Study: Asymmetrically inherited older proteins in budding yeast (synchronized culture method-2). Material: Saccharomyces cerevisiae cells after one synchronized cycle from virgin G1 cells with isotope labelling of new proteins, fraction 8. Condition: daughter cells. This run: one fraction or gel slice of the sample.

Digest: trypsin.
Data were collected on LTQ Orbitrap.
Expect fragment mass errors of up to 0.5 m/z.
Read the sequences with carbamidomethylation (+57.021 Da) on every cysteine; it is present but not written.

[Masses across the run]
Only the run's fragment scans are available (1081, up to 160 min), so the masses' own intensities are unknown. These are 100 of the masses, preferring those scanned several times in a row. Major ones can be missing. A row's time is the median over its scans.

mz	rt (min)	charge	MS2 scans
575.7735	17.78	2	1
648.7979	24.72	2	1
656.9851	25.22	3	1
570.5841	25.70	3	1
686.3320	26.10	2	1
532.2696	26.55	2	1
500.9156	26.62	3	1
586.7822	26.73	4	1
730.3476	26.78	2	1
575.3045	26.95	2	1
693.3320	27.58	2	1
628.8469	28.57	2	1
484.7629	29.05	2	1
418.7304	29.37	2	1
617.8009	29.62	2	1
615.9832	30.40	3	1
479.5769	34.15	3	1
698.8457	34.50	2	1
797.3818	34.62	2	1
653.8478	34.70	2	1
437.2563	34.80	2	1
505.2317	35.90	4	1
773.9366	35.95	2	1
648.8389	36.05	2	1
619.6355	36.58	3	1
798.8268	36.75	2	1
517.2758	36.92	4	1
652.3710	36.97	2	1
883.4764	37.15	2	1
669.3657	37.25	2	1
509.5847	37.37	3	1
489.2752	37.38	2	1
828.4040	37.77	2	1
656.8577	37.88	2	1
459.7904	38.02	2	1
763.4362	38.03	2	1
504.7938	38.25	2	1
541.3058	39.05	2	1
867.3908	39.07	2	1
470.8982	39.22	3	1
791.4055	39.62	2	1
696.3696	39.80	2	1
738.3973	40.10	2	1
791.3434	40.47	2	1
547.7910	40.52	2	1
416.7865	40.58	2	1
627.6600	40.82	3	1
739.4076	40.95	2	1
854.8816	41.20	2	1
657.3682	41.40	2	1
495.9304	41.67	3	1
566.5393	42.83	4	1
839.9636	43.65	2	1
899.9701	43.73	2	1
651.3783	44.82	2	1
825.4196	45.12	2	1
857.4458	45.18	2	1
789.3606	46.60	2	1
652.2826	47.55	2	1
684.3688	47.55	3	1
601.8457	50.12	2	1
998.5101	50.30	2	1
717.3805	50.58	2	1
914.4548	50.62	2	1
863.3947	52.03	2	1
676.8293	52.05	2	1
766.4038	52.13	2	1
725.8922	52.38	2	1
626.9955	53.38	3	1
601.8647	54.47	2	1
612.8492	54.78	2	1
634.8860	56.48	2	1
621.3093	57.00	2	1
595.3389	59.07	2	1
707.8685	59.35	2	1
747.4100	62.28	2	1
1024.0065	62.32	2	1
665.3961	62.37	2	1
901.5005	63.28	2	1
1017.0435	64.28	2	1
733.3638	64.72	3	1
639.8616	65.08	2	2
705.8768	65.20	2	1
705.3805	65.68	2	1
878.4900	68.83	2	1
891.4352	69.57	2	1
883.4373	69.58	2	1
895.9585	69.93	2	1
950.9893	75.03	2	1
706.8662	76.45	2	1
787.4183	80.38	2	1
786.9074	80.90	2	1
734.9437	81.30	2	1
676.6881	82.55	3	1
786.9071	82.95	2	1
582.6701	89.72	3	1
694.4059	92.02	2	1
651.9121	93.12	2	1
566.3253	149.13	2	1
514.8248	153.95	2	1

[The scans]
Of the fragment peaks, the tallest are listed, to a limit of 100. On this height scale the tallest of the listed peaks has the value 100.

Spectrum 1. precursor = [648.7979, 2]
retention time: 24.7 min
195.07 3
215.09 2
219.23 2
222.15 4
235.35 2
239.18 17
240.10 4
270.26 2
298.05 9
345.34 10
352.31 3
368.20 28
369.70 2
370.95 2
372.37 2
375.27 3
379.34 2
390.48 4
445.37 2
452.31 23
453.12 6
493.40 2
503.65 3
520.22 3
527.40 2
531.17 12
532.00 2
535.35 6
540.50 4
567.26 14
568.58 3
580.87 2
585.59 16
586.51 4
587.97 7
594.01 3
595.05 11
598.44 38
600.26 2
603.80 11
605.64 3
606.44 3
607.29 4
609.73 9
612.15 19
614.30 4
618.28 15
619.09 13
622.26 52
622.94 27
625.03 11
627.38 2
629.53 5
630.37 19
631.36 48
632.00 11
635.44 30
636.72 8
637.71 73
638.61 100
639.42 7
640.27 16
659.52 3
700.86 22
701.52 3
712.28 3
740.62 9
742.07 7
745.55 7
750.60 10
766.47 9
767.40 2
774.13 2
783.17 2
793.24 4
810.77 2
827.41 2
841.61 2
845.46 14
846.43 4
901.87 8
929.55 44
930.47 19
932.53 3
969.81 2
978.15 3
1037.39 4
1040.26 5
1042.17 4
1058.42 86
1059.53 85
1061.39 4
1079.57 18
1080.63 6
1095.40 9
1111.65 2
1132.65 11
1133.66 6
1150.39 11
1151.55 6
Potential peptides: {"THEYQADAYAK": "99%"}
Protein: CAAX prenyl protease 1 (STE24, P47154)
Fragment annotation:
638.61 → y6
1058.42 → y9
929.55 → y8
598.44 → y10++
368.20 → b3
452.31 → y4
930.47 → y8 isotope
1079.57 → b9
239.18 → b2
845.46 → b7
567.26 → y5
531.17 → b4
1150.39 → b10
1132.65 → b10-H2O
766.47 → y7
639.42 → y6 isotope
453.12 → y4 isotope
1080.63 → b9 isotope
1151.55 → b10 isotope
846.43 → b7 isotope
1061.39 → b9-H2O
712.28 → b6-H2O
659.52 → b5
767.40 → y7 isotope
827.41 → b7-H2O
532.00 → b4 isotope

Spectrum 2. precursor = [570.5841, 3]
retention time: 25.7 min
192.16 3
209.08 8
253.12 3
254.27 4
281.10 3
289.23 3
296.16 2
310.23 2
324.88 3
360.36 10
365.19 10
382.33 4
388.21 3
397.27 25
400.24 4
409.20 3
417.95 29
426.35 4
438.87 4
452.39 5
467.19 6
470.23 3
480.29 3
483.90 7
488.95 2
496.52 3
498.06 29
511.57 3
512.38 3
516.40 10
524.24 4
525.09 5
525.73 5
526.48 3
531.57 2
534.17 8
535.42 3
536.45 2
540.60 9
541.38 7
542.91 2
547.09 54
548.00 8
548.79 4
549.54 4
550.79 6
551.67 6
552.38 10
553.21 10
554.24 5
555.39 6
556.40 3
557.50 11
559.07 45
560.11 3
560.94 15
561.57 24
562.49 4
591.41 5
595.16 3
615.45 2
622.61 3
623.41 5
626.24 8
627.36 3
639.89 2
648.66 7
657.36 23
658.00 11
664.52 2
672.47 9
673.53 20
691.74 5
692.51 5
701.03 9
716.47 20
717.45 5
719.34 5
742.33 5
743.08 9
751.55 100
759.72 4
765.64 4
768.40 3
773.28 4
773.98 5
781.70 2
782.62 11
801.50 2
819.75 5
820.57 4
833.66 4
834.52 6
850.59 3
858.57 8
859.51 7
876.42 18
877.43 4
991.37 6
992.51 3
Potential peptides: {"AHRPEQDCFGDSYK": "99%"}
Protein: 3',5'-cyclic-nucleotide phosphodiesterase 2 (PDE2, P06776)
Fragment annotation:
751.55 → y12++
547.09 → y13+++
417.95 → b7++
498.06 → b8++
397.27 → y3
657.36 → b11++
673.53 → y11++
716.47 → y6
876.42 → y7
782.62 → b13++
360.36 → b6++
365.19 → b3
701.03 → b12++
209.08 → b2
834.52 → b7
991.37 → y8
717.45 → y6 isotope
719.34 → b6
877.43 → y7 isotope
512.38 → y4
992.51 → y8 isotope
310.23 → y2

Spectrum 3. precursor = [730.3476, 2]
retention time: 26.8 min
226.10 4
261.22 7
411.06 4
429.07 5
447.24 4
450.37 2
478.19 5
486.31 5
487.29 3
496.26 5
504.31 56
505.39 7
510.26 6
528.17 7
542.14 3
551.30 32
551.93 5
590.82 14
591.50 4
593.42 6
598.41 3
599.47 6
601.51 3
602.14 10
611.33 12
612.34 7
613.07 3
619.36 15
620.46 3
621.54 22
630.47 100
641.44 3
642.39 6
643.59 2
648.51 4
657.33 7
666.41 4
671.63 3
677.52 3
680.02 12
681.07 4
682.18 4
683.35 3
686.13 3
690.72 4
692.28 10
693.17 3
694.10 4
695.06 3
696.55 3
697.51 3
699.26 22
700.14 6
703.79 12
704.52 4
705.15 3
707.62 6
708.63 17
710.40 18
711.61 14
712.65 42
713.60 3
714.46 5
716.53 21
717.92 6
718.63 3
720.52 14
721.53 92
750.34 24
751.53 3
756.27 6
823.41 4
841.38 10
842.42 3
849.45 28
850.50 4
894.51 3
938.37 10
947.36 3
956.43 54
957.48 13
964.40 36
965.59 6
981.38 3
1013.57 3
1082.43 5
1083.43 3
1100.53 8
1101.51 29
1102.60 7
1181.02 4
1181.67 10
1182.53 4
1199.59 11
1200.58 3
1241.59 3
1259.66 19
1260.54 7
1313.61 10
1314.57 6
Potential peptides: {"TVGTHDVMDGSVNK": "99%"}
Protein: ATP-dependent RNA helicase HCA4 (HCA4, P20448) (or a close relative)
Fragment annotation:
630.47 → y12++
721.53 → precursor-H2O++
504.31 → y5
956.43 → b9
964.40 → y9
551.30 → y10++
1101.51 → y10
849.45 → y8
750.34 → y7
621.54 → y12-H2O++
1259.66 → y12
710.40 → b7
619.36 → y6
957.48 → b9 isotope
680.02 → y13++
611.33 → b6
1199.59 → b12
841.38 → b8
1181.67 → b12-H2O
692.28 → b7-H2O
938.37 → b9-H2O
1313.61 → b13
1100.53 → b11
261.22 → y2
1102.60 → y10 isotope
505.39 → y5 isotope
1260.54 → y12 isotope
965.59 → y9 isotope
1314.57 → b13 isotope
496.26 → b5
486.31 → y5-H2O
1082.43 → b11-H2O
478.19 → b5-H2O
1182.53 → b12-H2O isotope
447.24 → y4
850.50 → y8 isotope
823.41 → b8-H2O
1200.58 → b12 isotope
1013.57 → b10
620.46 → y6 isotope
1241.59 → y12-H2O
751.53 → y7 isotope
693.17 → b7-H2O isotope
842.42 → b8 isotope

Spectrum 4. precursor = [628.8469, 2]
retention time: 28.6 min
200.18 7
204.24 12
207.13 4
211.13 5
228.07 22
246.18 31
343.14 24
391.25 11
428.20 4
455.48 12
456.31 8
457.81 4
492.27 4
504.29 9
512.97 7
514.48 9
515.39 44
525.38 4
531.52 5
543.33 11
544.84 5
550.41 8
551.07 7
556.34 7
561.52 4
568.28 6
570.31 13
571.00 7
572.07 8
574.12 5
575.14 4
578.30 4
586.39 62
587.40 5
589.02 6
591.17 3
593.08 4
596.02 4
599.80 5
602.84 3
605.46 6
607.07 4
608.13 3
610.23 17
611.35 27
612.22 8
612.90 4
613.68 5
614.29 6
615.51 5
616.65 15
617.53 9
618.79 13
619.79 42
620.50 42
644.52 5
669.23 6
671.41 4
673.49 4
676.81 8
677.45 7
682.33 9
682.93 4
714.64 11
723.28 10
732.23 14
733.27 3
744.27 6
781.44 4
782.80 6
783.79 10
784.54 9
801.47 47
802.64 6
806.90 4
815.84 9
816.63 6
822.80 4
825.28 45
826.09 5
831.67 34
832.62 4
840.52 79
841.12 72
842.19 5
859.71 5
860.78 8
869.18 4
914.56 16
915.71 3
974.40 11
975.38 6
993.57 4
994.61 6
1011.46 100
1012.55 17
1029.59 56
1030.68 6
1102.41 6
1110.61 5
Potential peptides: {"NIDISKPGADVK": "99%"}
Protein: ERAD-associated E3 ubiquitin-protein ligase DOA10 (SSM4, P40318)
Fragment annotation:
1011.46 → b10
586.39 → y6
1029.59 → y10
801.47 → y8
515.39 → y10++
619.79 → precursor-H2O++
246.18 → y2
343.14 → b3
228.07 → b2
914.56 → y9
543.33 → b5
200.18 → a2
802.64 → y8 isotope
568.28 → y6-H2O
1030.68 → y10 isotope
1110.61 → b11
211.13 → b2-NH3
587.40 → y6 isotope
993.57 → b10-H2O
428.20 → a4
671.41 → b6
915.71 → y9 isotope

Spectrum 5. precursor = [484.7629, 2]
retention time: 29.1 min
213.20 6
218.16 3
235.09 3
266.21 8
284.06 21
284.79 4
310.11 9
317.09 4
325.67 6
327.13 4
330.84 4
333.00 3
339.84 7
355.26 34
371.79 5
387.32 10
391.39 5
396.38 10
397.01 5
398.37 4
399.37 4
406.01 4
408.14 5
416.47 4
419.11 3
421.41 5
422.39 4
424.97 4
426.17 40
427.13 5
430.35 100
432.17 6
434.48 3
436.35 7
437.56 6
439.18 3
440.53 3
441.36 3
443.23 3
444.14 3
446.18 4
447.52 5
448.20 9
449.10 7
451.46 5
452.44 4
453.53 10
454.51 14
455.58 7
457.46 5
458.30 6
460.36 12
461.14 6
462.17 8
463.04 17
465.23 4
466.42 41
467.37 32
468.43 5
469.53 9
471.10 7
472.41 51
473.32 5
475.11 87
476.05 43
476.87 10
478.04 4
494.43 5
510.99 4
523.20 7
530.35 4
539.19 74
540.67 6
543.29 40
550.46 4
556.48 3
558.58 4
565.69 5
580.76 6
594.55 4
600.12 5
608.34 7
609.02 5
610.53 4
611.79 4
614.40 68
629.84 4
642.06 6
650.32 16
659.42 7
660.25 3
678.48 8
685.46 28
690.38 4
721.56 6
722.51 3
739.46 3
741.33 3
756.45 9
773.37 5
Potential peptides: {"DPAAAIPSAR": "99%"}
Protein: Trehalose-phosphatase (TPS2, P31688)
Fragment annotation:
430.35 → y4
539.19 → b6
614.40 → y6
426.17 → b5
543.29 → y5
355.26 → b4
685.46 → y7
284.06 → b3
756.45 → y8
266.21 → b3-H2O
427.13 → b5 isotope

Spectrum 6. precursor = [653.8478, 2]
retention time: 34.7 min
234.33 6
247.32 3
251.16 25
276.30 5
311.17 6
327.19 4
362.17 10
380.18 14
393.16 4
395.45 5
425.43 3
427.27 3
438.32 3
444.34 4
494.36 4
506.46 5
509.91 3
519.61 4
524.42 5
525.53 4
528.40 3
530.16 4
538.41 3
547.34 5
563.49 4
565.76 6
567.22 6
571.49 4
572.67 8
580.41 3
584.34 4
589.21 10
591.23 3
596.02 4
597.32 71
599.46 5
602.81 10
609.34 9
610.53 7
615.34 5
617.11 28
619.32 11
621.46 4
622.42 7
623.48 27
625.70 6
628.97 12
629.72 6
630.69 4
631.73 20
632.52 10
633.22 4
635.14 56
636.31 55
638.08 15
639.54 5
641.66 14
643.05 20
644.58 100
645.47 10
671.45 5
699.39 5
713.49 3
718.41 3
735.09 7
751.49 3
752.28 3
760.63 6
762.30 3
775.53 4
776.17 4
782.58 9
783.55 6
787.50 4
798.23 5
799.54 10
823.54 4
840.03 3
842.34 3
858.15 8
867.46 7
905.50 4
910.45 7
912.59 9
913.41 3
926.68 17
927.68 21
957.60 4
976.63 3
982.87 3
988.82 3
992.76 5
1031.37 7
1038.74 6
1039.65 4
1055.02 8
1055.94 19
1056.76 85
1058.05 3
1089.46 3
Potential peptides: {"IHEQQFELTR(+6)": "99%"}
Protein: Nucleoporin NUP82 (NUP82, P40368)
Fragment annotation:
644.58 → precursor-H2O++
1056.76 → y8
597.32 → y9++
251.16 → b2
927.68 → y7
380.18 → b3
619.32 → b5-NH3
799.54 → y6
362.17 → b3-H2O
912.59 → b7
782.58 → y6-NH3
524.42 → y4
395.45 → y3
671.45 → y5
913.41 → b7 isotope

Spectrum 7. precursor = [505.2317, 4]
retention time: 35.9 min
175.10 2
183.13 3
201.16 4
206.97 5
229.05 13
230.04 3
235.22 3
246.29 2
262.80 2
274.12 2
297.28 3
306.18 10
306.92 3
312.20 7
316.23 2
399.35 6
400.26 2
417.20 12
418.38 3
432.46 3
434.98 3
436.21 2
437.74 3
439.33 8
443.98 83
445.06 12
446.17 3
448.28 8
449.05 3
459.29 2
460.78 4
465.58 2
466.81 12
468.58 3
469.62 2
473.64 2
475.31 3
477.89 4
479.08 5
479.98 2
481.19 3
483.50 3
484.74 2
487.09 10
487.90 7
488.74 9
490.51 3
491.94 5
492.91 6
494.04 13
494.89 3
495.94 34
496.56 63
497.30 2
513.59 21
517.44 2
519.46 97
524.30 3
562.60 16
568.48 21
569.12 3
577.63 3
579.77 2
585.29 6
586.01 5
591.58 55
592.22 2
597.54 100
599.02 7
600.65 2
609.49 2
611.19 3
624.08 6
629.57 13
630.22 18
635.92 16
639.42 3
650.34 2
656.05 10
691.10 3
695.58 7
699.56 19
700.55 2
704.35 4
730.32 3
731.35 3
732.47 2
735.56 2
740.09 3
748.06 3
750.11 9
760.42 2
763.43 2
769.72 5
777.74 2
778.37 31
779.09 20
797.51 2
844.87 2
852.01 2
Potential peptides: {"IDSFGTSNYHVGESPDHR": "99%"}
Protein: Low molecular weight phosphotyrosine protein phosphatase (LTP1, P40347)
Fragment annotation:
597.54 → y16+++
519.46 → y14+++
778.37 → y14++
568.48 → y15+++
699.56 → y12++
635.92 → y17+++
229.05 → b2
466.81 → y12+++
306.18 → y5++
656.05 → y11++
750.11 → y13++
312.20 → y2
524.30 → y4
175.10 → y1

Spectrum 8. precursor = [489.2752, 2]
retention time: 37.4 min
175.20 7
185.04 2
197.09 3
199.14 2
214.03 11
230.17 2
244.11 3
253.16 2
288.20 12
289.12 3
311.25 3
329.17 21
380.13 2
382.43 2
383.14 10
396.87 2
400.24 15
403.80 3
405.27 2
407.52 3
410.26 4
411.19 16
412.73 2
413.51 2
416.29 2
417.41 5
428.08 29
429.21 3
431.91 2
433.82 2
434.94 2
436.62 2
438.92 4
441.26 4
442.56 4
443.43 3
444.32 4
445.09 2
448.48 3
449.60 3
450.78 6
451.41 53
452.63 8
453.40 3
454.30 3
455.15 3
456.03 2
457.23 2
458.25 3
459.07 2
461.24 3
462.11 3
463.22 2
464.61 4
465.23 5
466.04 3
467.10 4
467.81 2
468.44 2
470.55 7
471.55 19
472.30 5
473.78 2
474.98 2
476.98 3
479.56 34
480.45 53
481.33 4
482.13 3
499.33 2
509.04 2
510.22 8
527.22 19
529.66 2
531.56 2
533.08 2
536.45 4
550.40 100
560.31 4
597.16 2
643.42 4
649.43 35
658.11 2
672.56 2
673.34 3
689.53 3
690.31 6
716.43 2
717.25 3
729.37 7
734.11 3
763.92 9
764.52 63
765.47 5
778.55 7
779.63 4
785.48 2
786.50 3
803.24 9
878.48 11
Potential peptides: {"VNDVVYIR": "99%"}
Protein: Protein SCP160 (SCP160, P06105)
Fragment annotation:
550.40 → y4
764.52 → y6
451.41 → y3
480.45 → precursor-H2O++
649.43 → y5
428.08 → b4
329.17 → b3
527.22 → b5
411.19 → b4-NH3
400.24 → a4
288.20 → y2
214.03 → b2
878.48 → y7
383.14 → y6++
803.24 → b7
510.22 → b5-NH3
175.20 → y1
690.31 → b6
765.47 → y6 isotope
410.26 → b4-H2O
197.09 → b2-NH3
429.21 → b4 isotope
673.34 → b6-NH3
786.50 → b7-NH3
785.48 → b7-H2O

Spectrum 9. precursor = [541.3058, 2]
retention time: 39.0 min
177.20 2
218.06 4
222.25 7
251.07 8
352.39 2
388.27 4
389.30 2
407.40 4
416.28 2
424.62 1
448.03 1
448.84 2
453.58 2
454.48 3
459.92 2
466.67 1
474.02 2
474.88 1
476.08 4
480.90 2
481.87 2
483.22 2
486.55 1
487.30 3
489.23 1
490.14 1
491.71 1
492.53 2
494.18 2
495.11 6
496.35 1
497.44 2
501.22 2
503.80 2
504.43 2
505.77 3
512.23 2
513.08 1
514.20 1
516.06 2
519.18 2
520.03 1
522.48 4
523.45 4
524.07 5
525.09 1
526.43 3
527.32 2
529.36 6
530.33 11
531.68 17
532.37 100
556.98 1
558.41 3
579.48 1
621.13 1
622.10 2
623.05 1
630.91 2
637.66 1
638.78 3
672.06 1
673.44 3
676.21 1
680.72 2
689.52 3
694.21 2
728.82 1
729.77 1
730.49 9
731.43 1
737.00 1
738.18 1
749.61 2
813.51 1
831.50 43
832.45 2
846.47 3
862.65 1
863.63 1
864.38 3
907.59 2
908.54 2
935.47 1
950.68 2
Potential peptides: {"YSTVVFPLR": "85%", "none of these": "15%"}
Protein: ATP-dependent RNA helicase SUV3, mitochondrial (SUV3, A6ZWL8)
Fragment annotation:
831.50 → y7
730.49 → y6
251.07 → b2
832.45 → y7 isotope
459.92 → y8++
731.43 → y6 isotope

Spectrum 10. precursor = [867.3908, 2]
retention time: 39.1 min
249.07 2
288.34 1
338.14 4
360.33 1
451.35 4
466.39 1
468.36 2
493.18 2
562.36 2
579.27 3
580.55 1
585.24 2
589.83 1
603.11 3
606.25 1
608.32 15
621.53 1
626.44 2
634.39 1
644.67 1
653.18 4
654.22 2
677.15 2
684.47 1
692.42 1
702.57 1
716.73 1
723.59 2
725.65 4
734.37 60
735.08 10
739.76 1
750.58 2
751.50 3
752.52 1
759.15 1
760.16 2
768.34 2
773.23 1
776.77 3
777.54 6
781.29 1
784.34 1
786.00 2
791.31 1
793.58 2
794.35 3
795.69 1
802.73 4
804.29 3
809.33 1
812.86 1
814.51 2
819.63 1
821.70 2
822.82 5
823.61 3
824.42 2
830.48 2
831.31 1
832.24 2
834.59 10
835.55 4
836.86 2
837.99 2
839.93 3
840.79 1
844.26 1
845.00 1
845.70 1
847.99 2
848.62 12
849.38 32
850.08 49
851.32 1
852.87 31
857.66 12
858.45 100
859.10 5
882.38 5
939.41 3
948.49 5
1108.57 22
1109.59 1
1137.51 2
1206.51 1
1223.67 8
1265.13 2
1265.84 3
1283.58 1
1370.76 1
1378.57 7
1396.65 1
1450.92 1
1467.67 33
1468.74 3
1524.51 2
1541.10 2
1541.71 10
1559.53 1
Potential peptides: {"EHPFDCNGPTQIYR": "99%"}
Protein: Low specificity L-threonine aldolase (GLY1, P37303)
Fragment annotation:
858.45 → precursor-H2O++
734.37 → y12++
1467.67 → y12
1108.57 → y9
608.32 → b5-H2O
834.59 → y7
1541.71 → b13-H2O
1223.67 → y10
1378.57 → b12-H2O
777.54 → y6
948.49 → y8
882.38 → b7-H2O
835.55 → y7 isotope
451.35 → y3
338.14 → y2
1468.74 → y12 isotope
579.27 → y4
939.41 → b8-H2O
1137.51 → b10-H2O
768.34 → b6-H2O
249.07 → b2-H2O
626.44 → b5
493.18 → b4-H2O
1109.59 → y9 isotope

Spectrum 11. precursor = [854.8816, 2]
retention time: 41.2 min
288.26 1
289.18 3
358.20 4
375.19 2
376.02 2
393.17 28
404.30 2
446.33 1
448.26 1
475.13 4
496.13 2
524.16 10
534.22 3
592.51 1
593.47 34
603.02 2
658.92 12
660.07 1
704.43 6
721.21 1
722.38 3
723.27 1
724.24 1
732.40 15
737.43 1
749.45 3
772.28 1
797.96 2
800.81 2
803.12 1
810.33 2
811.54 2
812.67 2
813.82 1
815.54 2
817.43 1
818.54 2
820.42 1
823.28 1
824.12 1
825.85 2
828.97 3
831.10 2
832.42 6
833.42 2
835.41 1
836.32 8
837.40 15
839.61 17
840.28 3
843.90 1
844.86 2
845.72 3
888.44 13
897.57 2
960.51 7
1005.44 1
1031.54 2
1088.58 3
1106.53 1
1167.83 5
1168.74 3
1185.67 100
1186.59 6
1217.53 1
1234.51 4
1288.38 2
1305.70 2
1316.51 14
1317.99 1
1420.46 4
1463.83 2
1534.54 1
Potential peptides: {"NMFMPGAQQTQADNR": "99%"}
Protein: SRP-independent targeting protein 2 (ENV10, Q99382)
Fragment annotation:
1185.67 → y11
593.47 → y11++
393.17 → b3
732.40 → y13++ or b7-NH3
1316.51 → y12
658.92 → y12++
524.16 → b4
960.51 → y8
704.43 → y6
1186.59 → y11 isotope
832.42 → y7
1420.46 → b13
475.13 → y4
1234.51 → b11
749.45 → b7
289.18 → y2
1031.54 → y9
375.19 → b3-H2O
404.30 → y3
1463.83 → y13
833.42 → y7 isotope

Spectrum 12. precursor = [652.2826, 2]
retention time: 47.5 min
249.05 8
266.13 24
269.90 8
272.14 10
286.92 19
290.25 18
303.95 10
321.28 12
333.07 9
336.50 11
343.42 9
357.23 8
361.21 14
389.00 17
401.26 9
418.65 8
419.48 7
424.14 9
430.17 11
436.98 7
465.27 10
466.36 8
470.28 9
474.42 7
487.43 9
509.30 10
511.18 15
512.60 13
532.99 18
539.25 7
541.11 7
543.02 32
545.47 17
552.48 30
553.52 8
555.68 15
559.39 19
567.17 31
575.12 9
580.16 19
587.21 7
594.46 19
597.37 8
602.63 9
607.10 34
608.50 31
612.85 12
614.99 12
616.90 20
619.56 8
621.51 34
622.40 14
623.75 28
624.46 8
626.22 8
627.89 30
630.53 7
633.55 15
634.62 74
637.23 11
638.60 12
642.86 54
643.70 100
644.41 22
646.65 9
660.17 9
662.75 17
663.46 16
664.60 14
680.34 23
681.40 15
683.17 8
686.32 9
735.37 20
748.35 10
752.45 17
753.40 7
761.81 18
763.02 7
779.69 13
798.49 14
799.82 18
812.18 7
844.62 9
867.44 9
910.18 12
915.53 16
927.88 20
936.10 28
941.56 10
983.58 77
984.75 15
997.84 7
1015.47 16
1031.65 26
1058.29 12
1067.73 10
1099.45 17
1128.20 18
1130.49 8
Potential peptides: {"CCGFVQYVDR": "98%"}
Protein: Protein NAM8 (NAM8, Q00539)
Fragment annotation:
643.70 → precursor-H2O++
983.58 → y8
552.48 → y4
680.34 → y5
735.37 → b6-NH3
290.25 → y2
752.45 → b6
915.53 → b7
984.75 → y8 isotope
321.28 → b2
624.46 → b5
553.52 → y4 isotope
753.40 → b6 isotope

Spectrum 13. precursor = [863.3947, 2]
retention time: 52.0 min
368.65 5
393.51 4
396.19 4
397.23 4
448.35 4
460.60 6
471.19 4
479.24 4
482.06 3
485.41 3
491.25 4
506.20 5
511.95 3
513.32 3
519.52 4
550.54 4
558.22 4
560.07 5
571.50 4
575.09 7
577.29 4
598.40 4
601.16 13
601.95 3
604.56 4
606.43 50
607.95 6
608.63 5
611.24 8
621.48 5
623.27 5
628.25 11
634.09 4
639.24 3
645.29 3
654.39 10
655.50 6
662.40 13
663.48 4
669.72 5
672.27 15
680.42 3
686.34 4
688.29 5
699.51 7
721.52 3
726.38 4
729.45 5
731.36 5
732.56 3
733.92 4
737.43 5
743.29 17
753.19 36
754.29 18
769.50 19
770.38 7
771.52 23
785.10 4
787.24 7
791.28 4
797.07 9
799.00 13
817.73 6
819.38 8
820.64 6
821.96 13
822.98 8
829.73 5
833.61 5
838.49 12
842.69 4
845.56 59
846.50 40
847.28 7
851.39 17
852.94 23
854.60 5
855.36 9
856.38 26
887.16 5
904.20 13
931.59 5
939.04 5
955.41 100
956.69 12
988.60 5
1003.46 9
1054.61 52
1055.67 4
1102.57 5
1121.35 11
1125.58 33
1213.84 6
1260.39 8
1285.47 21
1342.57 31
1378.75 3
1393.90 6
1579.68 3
Potential peptides: {"YGYGCAVVSYSADVSK": "99%"}
Protein: Pyrroline-5-carboxylate reductase (PRO3, P32263)
Fragment annotation:
955.41 → y9
1054.61 → y10
606.43 → y6
753.19 → b7-H2O or y14++
1125.58 → y11
1342.57 → y13
856.38 → y8
771.52 → b7
1285.47 → y12
769.50 → y7
743.29 → a7
672.27 → b6
601.16 → b5
838.49 → y8-H2O
654.39 → b6-H2O
855.36 → precursor-NH3++
770.38 → y7 isotope
1102.57 → b10-H2O
1055.67 → y10 isotope
448.35 → y4
1579.68 → b15

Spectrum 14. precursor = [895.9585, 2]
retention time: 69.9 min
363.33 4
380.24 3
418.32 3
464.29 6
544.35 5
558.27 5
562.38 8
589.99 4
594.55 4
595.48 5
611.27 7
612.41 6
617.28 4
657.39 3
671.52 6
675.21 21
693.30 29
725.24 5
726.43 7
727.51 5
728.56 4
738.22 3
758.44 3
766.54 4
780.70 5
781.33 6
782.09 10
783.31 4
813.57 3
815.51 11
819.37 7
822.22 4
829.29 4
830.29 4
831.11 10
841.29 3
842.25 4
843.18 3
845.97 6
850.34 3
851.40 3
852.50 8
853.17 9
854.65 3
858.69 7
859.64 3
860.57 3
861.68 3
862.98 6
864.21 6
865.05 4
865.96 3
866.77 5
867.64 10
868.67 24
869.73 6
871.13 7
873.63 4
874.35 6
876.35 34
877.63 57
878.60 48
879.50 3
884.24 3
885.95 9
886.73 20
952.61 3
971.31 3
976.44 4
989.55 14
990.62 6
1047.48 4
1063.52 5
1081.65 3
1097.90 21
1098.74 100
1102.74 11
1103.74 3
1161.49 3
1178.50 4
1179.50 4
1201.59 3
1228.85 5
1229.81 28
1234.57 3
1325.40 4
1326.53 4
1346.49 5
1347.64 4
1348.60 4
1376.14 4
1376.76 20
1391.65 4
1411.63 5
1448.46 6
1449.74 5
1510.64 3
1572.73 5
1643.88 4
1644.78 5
Potential peptides: {"TDVVFMPVSGYSGANLK(+6)": "99%"}
Protein: Eukaryotic peptide chain release factor GTP-binding subunit (SUP35, P05453)
Fragment annotation:
1098.74 → y11
693.30 → b6
1229.81 → y12
675.21 → b6-H2O
1376.76 → y13
886.73 → precursor-H2O++
815.51 → y8
562.38 → b5
1411.63 → b14
595.48 → y6
544.35 → b5-H2O
976.44 → b9
363.33 → y3-NH3
758.44 → y7
1081.65 → y11-NH3
380.24 → y3

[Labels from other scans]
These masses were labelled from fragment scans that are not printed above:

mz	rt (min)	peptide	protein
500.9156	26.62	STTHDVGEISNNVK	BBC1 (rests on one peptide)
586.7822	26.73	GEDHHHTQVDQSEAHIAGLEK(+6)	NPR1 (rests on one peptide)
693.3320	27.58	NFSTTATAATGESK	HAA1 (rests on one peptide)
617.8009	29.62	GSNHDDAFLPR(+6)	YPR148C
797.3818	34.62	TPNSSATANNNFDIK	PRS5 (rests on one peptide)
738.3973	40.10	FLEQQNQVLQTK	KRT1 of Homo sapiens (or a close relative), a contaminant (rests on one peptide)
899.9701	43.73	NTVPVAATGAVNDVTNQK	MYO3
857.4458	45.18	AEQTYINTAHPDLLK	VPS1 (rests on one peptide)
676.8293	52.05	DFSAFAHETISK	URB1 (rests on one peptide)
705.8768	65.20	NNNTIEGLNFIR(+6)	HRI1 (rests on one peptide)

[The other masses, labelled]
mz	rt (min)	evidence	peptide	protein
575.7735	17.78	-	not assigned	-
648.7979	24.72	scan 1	THEYQADAYAK	STE24
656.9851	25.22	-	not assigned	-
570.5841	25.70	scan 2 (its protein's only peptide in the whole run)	AHRPEQDCFGDSYK	PDE2 (rests on one peptide)
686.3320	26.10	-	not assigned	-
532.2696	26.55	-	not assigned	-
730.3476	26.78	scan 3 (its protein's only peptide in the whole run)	TVGTHDVMDGSVNK	HCA4 (or a close relative) (rests on one peptide)
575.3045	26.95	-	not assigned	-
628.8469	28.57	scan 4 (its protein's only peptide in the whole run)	NIDISKPGADVK	SSM4 (rests on one peptide)
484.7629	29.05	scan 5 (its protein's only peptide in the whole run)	DPAAAIPSAR	TPS2 (rests on one peptide)
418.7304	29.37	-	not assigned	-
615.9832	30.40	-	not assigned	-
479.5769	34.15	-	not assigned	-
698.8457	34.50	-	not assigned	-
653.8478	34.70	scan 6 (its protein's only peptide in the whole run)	IHEQQFELTR(+6)	NUP82 (rests on one peptide)
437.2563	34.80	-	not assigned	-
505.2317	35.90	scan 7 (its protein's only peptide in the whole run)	IDSFGTSNYHVGESPDHR	LTP1 (rests on one peptide)
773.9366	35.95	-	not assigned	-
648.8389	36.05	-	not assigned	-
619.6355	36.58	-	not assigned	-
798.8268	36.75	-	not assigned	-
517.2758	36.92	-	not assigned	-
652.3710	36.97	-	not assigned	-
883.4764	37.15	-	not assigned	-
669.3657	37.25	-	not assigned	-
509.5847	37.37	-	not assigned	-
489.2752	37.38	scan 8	VNDVVYIR	SCP160
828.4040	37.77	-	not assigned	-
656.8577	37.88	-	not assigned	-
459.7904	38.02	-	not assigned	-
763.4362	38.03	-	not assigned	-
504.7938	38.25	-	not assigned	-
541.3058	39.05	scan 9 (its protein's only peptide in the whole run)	YSTVVFPLR	SUV3 (rests on one peptide)
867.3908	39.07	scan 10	EHPFDCNGPTQIYR	GLY1
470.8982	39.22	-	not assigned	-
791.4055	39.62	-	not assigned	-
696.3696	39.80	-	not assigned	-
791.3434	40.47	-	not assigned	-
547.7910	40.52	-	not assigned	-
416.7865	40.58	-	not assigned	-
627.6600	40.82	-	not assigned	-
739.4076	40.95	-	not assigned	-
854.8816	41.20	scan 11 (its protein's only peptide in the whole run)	NMFMPGAQQTQADNR	ENV10 (rests on one peptide)
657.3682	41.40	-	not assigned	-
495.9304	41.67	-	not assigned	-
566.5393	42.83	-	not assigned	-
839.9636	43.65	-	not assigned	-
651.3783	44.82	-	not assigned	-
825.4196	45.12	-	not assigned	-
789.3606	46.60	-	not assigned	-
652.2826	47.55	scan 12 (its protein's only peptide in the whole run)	CCGFVQYVDR	NAM8 (rests on one peptide)
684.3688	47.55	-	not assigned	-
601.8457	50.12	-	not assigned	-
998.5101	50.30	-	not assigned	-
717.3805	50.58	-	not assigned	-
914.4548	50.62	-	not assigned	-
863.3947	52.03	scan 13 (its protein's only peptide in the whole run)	YGYGCAVVSYSADVSK	PRO3 (rests on one peptide)
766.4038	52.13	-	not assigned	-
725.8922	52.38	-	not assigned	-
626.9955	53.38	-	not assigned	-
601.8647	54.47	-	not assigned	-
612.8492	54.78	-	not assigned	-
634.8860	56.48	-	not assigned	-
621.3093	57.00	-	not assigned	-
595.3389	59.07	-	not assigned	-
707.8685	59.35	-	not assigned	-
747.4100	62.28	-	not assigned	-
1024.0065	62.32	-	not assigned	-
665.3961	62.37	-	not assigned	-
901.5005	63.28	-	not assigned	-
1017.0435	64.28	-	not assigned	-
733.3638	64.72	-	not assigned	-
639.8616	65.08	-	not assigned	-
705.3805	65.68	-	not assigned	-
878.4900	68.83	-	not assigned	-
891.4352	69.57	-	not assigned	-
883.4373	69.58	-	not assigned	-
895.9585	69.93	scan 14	TDVVFMPVSGYSGANLK(+6)	SUP35
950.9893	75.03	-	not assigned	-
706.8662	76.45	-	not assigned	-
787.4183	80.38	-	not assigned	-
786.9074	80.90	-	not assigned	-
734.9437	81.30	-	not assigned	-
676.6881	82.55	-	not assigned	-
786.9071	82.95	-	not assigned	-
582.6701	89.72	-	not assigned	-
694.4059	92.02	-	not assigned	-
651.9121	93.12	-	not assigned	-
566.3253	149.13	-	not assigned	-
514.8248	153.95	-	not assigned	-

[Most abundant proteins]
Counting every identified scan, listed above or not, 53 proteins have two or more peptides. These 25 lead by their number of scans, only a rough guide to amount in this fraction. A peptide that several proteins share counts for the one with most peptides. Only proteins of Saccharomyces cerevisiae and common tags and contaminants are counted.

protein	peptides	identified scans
Pyruvate decarboxylase isozyme 1 (PDC1, P06169)	3	48
Alcohol dehydrogenase 1 (ADH1, P00330)	3	46
Heat shock protein SSA1 (SSA1, P10591)	3	39
Pyruvate kinase 1 (CDC19, P00549)	6	7
ATP synthase subunit alpha, mitochondrial (ATP1, P07251)	5	6
ATP-dependent 6-phosphofructokinase subunit beta (PFK2, P16862)	4	6
Glyceraldehyde-3-phosphate dehydrogenase 3 (TDH3, P00359)	2	5
Fatty acid synthase subunit alpha (FAS2, P19097)	4	4
Adenosylhomocysteinase (SAH1, P39954)	4	4
ATP-dependent 6-phosphofructokinase subunit alpha (PFK1, P16861)	3	4
Ribosome-associated molecular chaperone SSB1 (SSB1, P11484) (or a close relative)	3	4
Non-selective voltage-gated ion channel 1 (POR1, P04840)	3	3
Multifunctional protein URA2 (URA2, P07259)	3	3
Magnesium-activated aldehyde dehydrogenase, cytosolic (ALD6, P54115)	3	3
Protein MMF1, mitochondrial (MMF1, P40185)	3	3
Protein SCP160 (SCP160, P06105)	3	3
Heat shock protein 60, mitochondrial (HSP60, P19882)	2	3
Transposon Ty1-DR6 Gag-Pol polyprotein (TY1B-DR6, P0C2I3) (or a close relative)	2	3
Malate synthase 1 (MLS1, P30952)	2	3
Large ribosomal subunit protein eL15B (RPL15B, P54780) (or a close relative)	2	3
Large ribosomal subunit protein eL31A (RPL31A, P0C2H8)	2	3
Vesicular-fusion protein SEC18 (SEC18, P18759)	2	3
Small ribosomal subunit protein eS1B (RPS1B, P23248)	2	3
Tubulin beta chain (TUB2, P02557)	2	3
Myosin-3 (MYO3, P36006)	2	3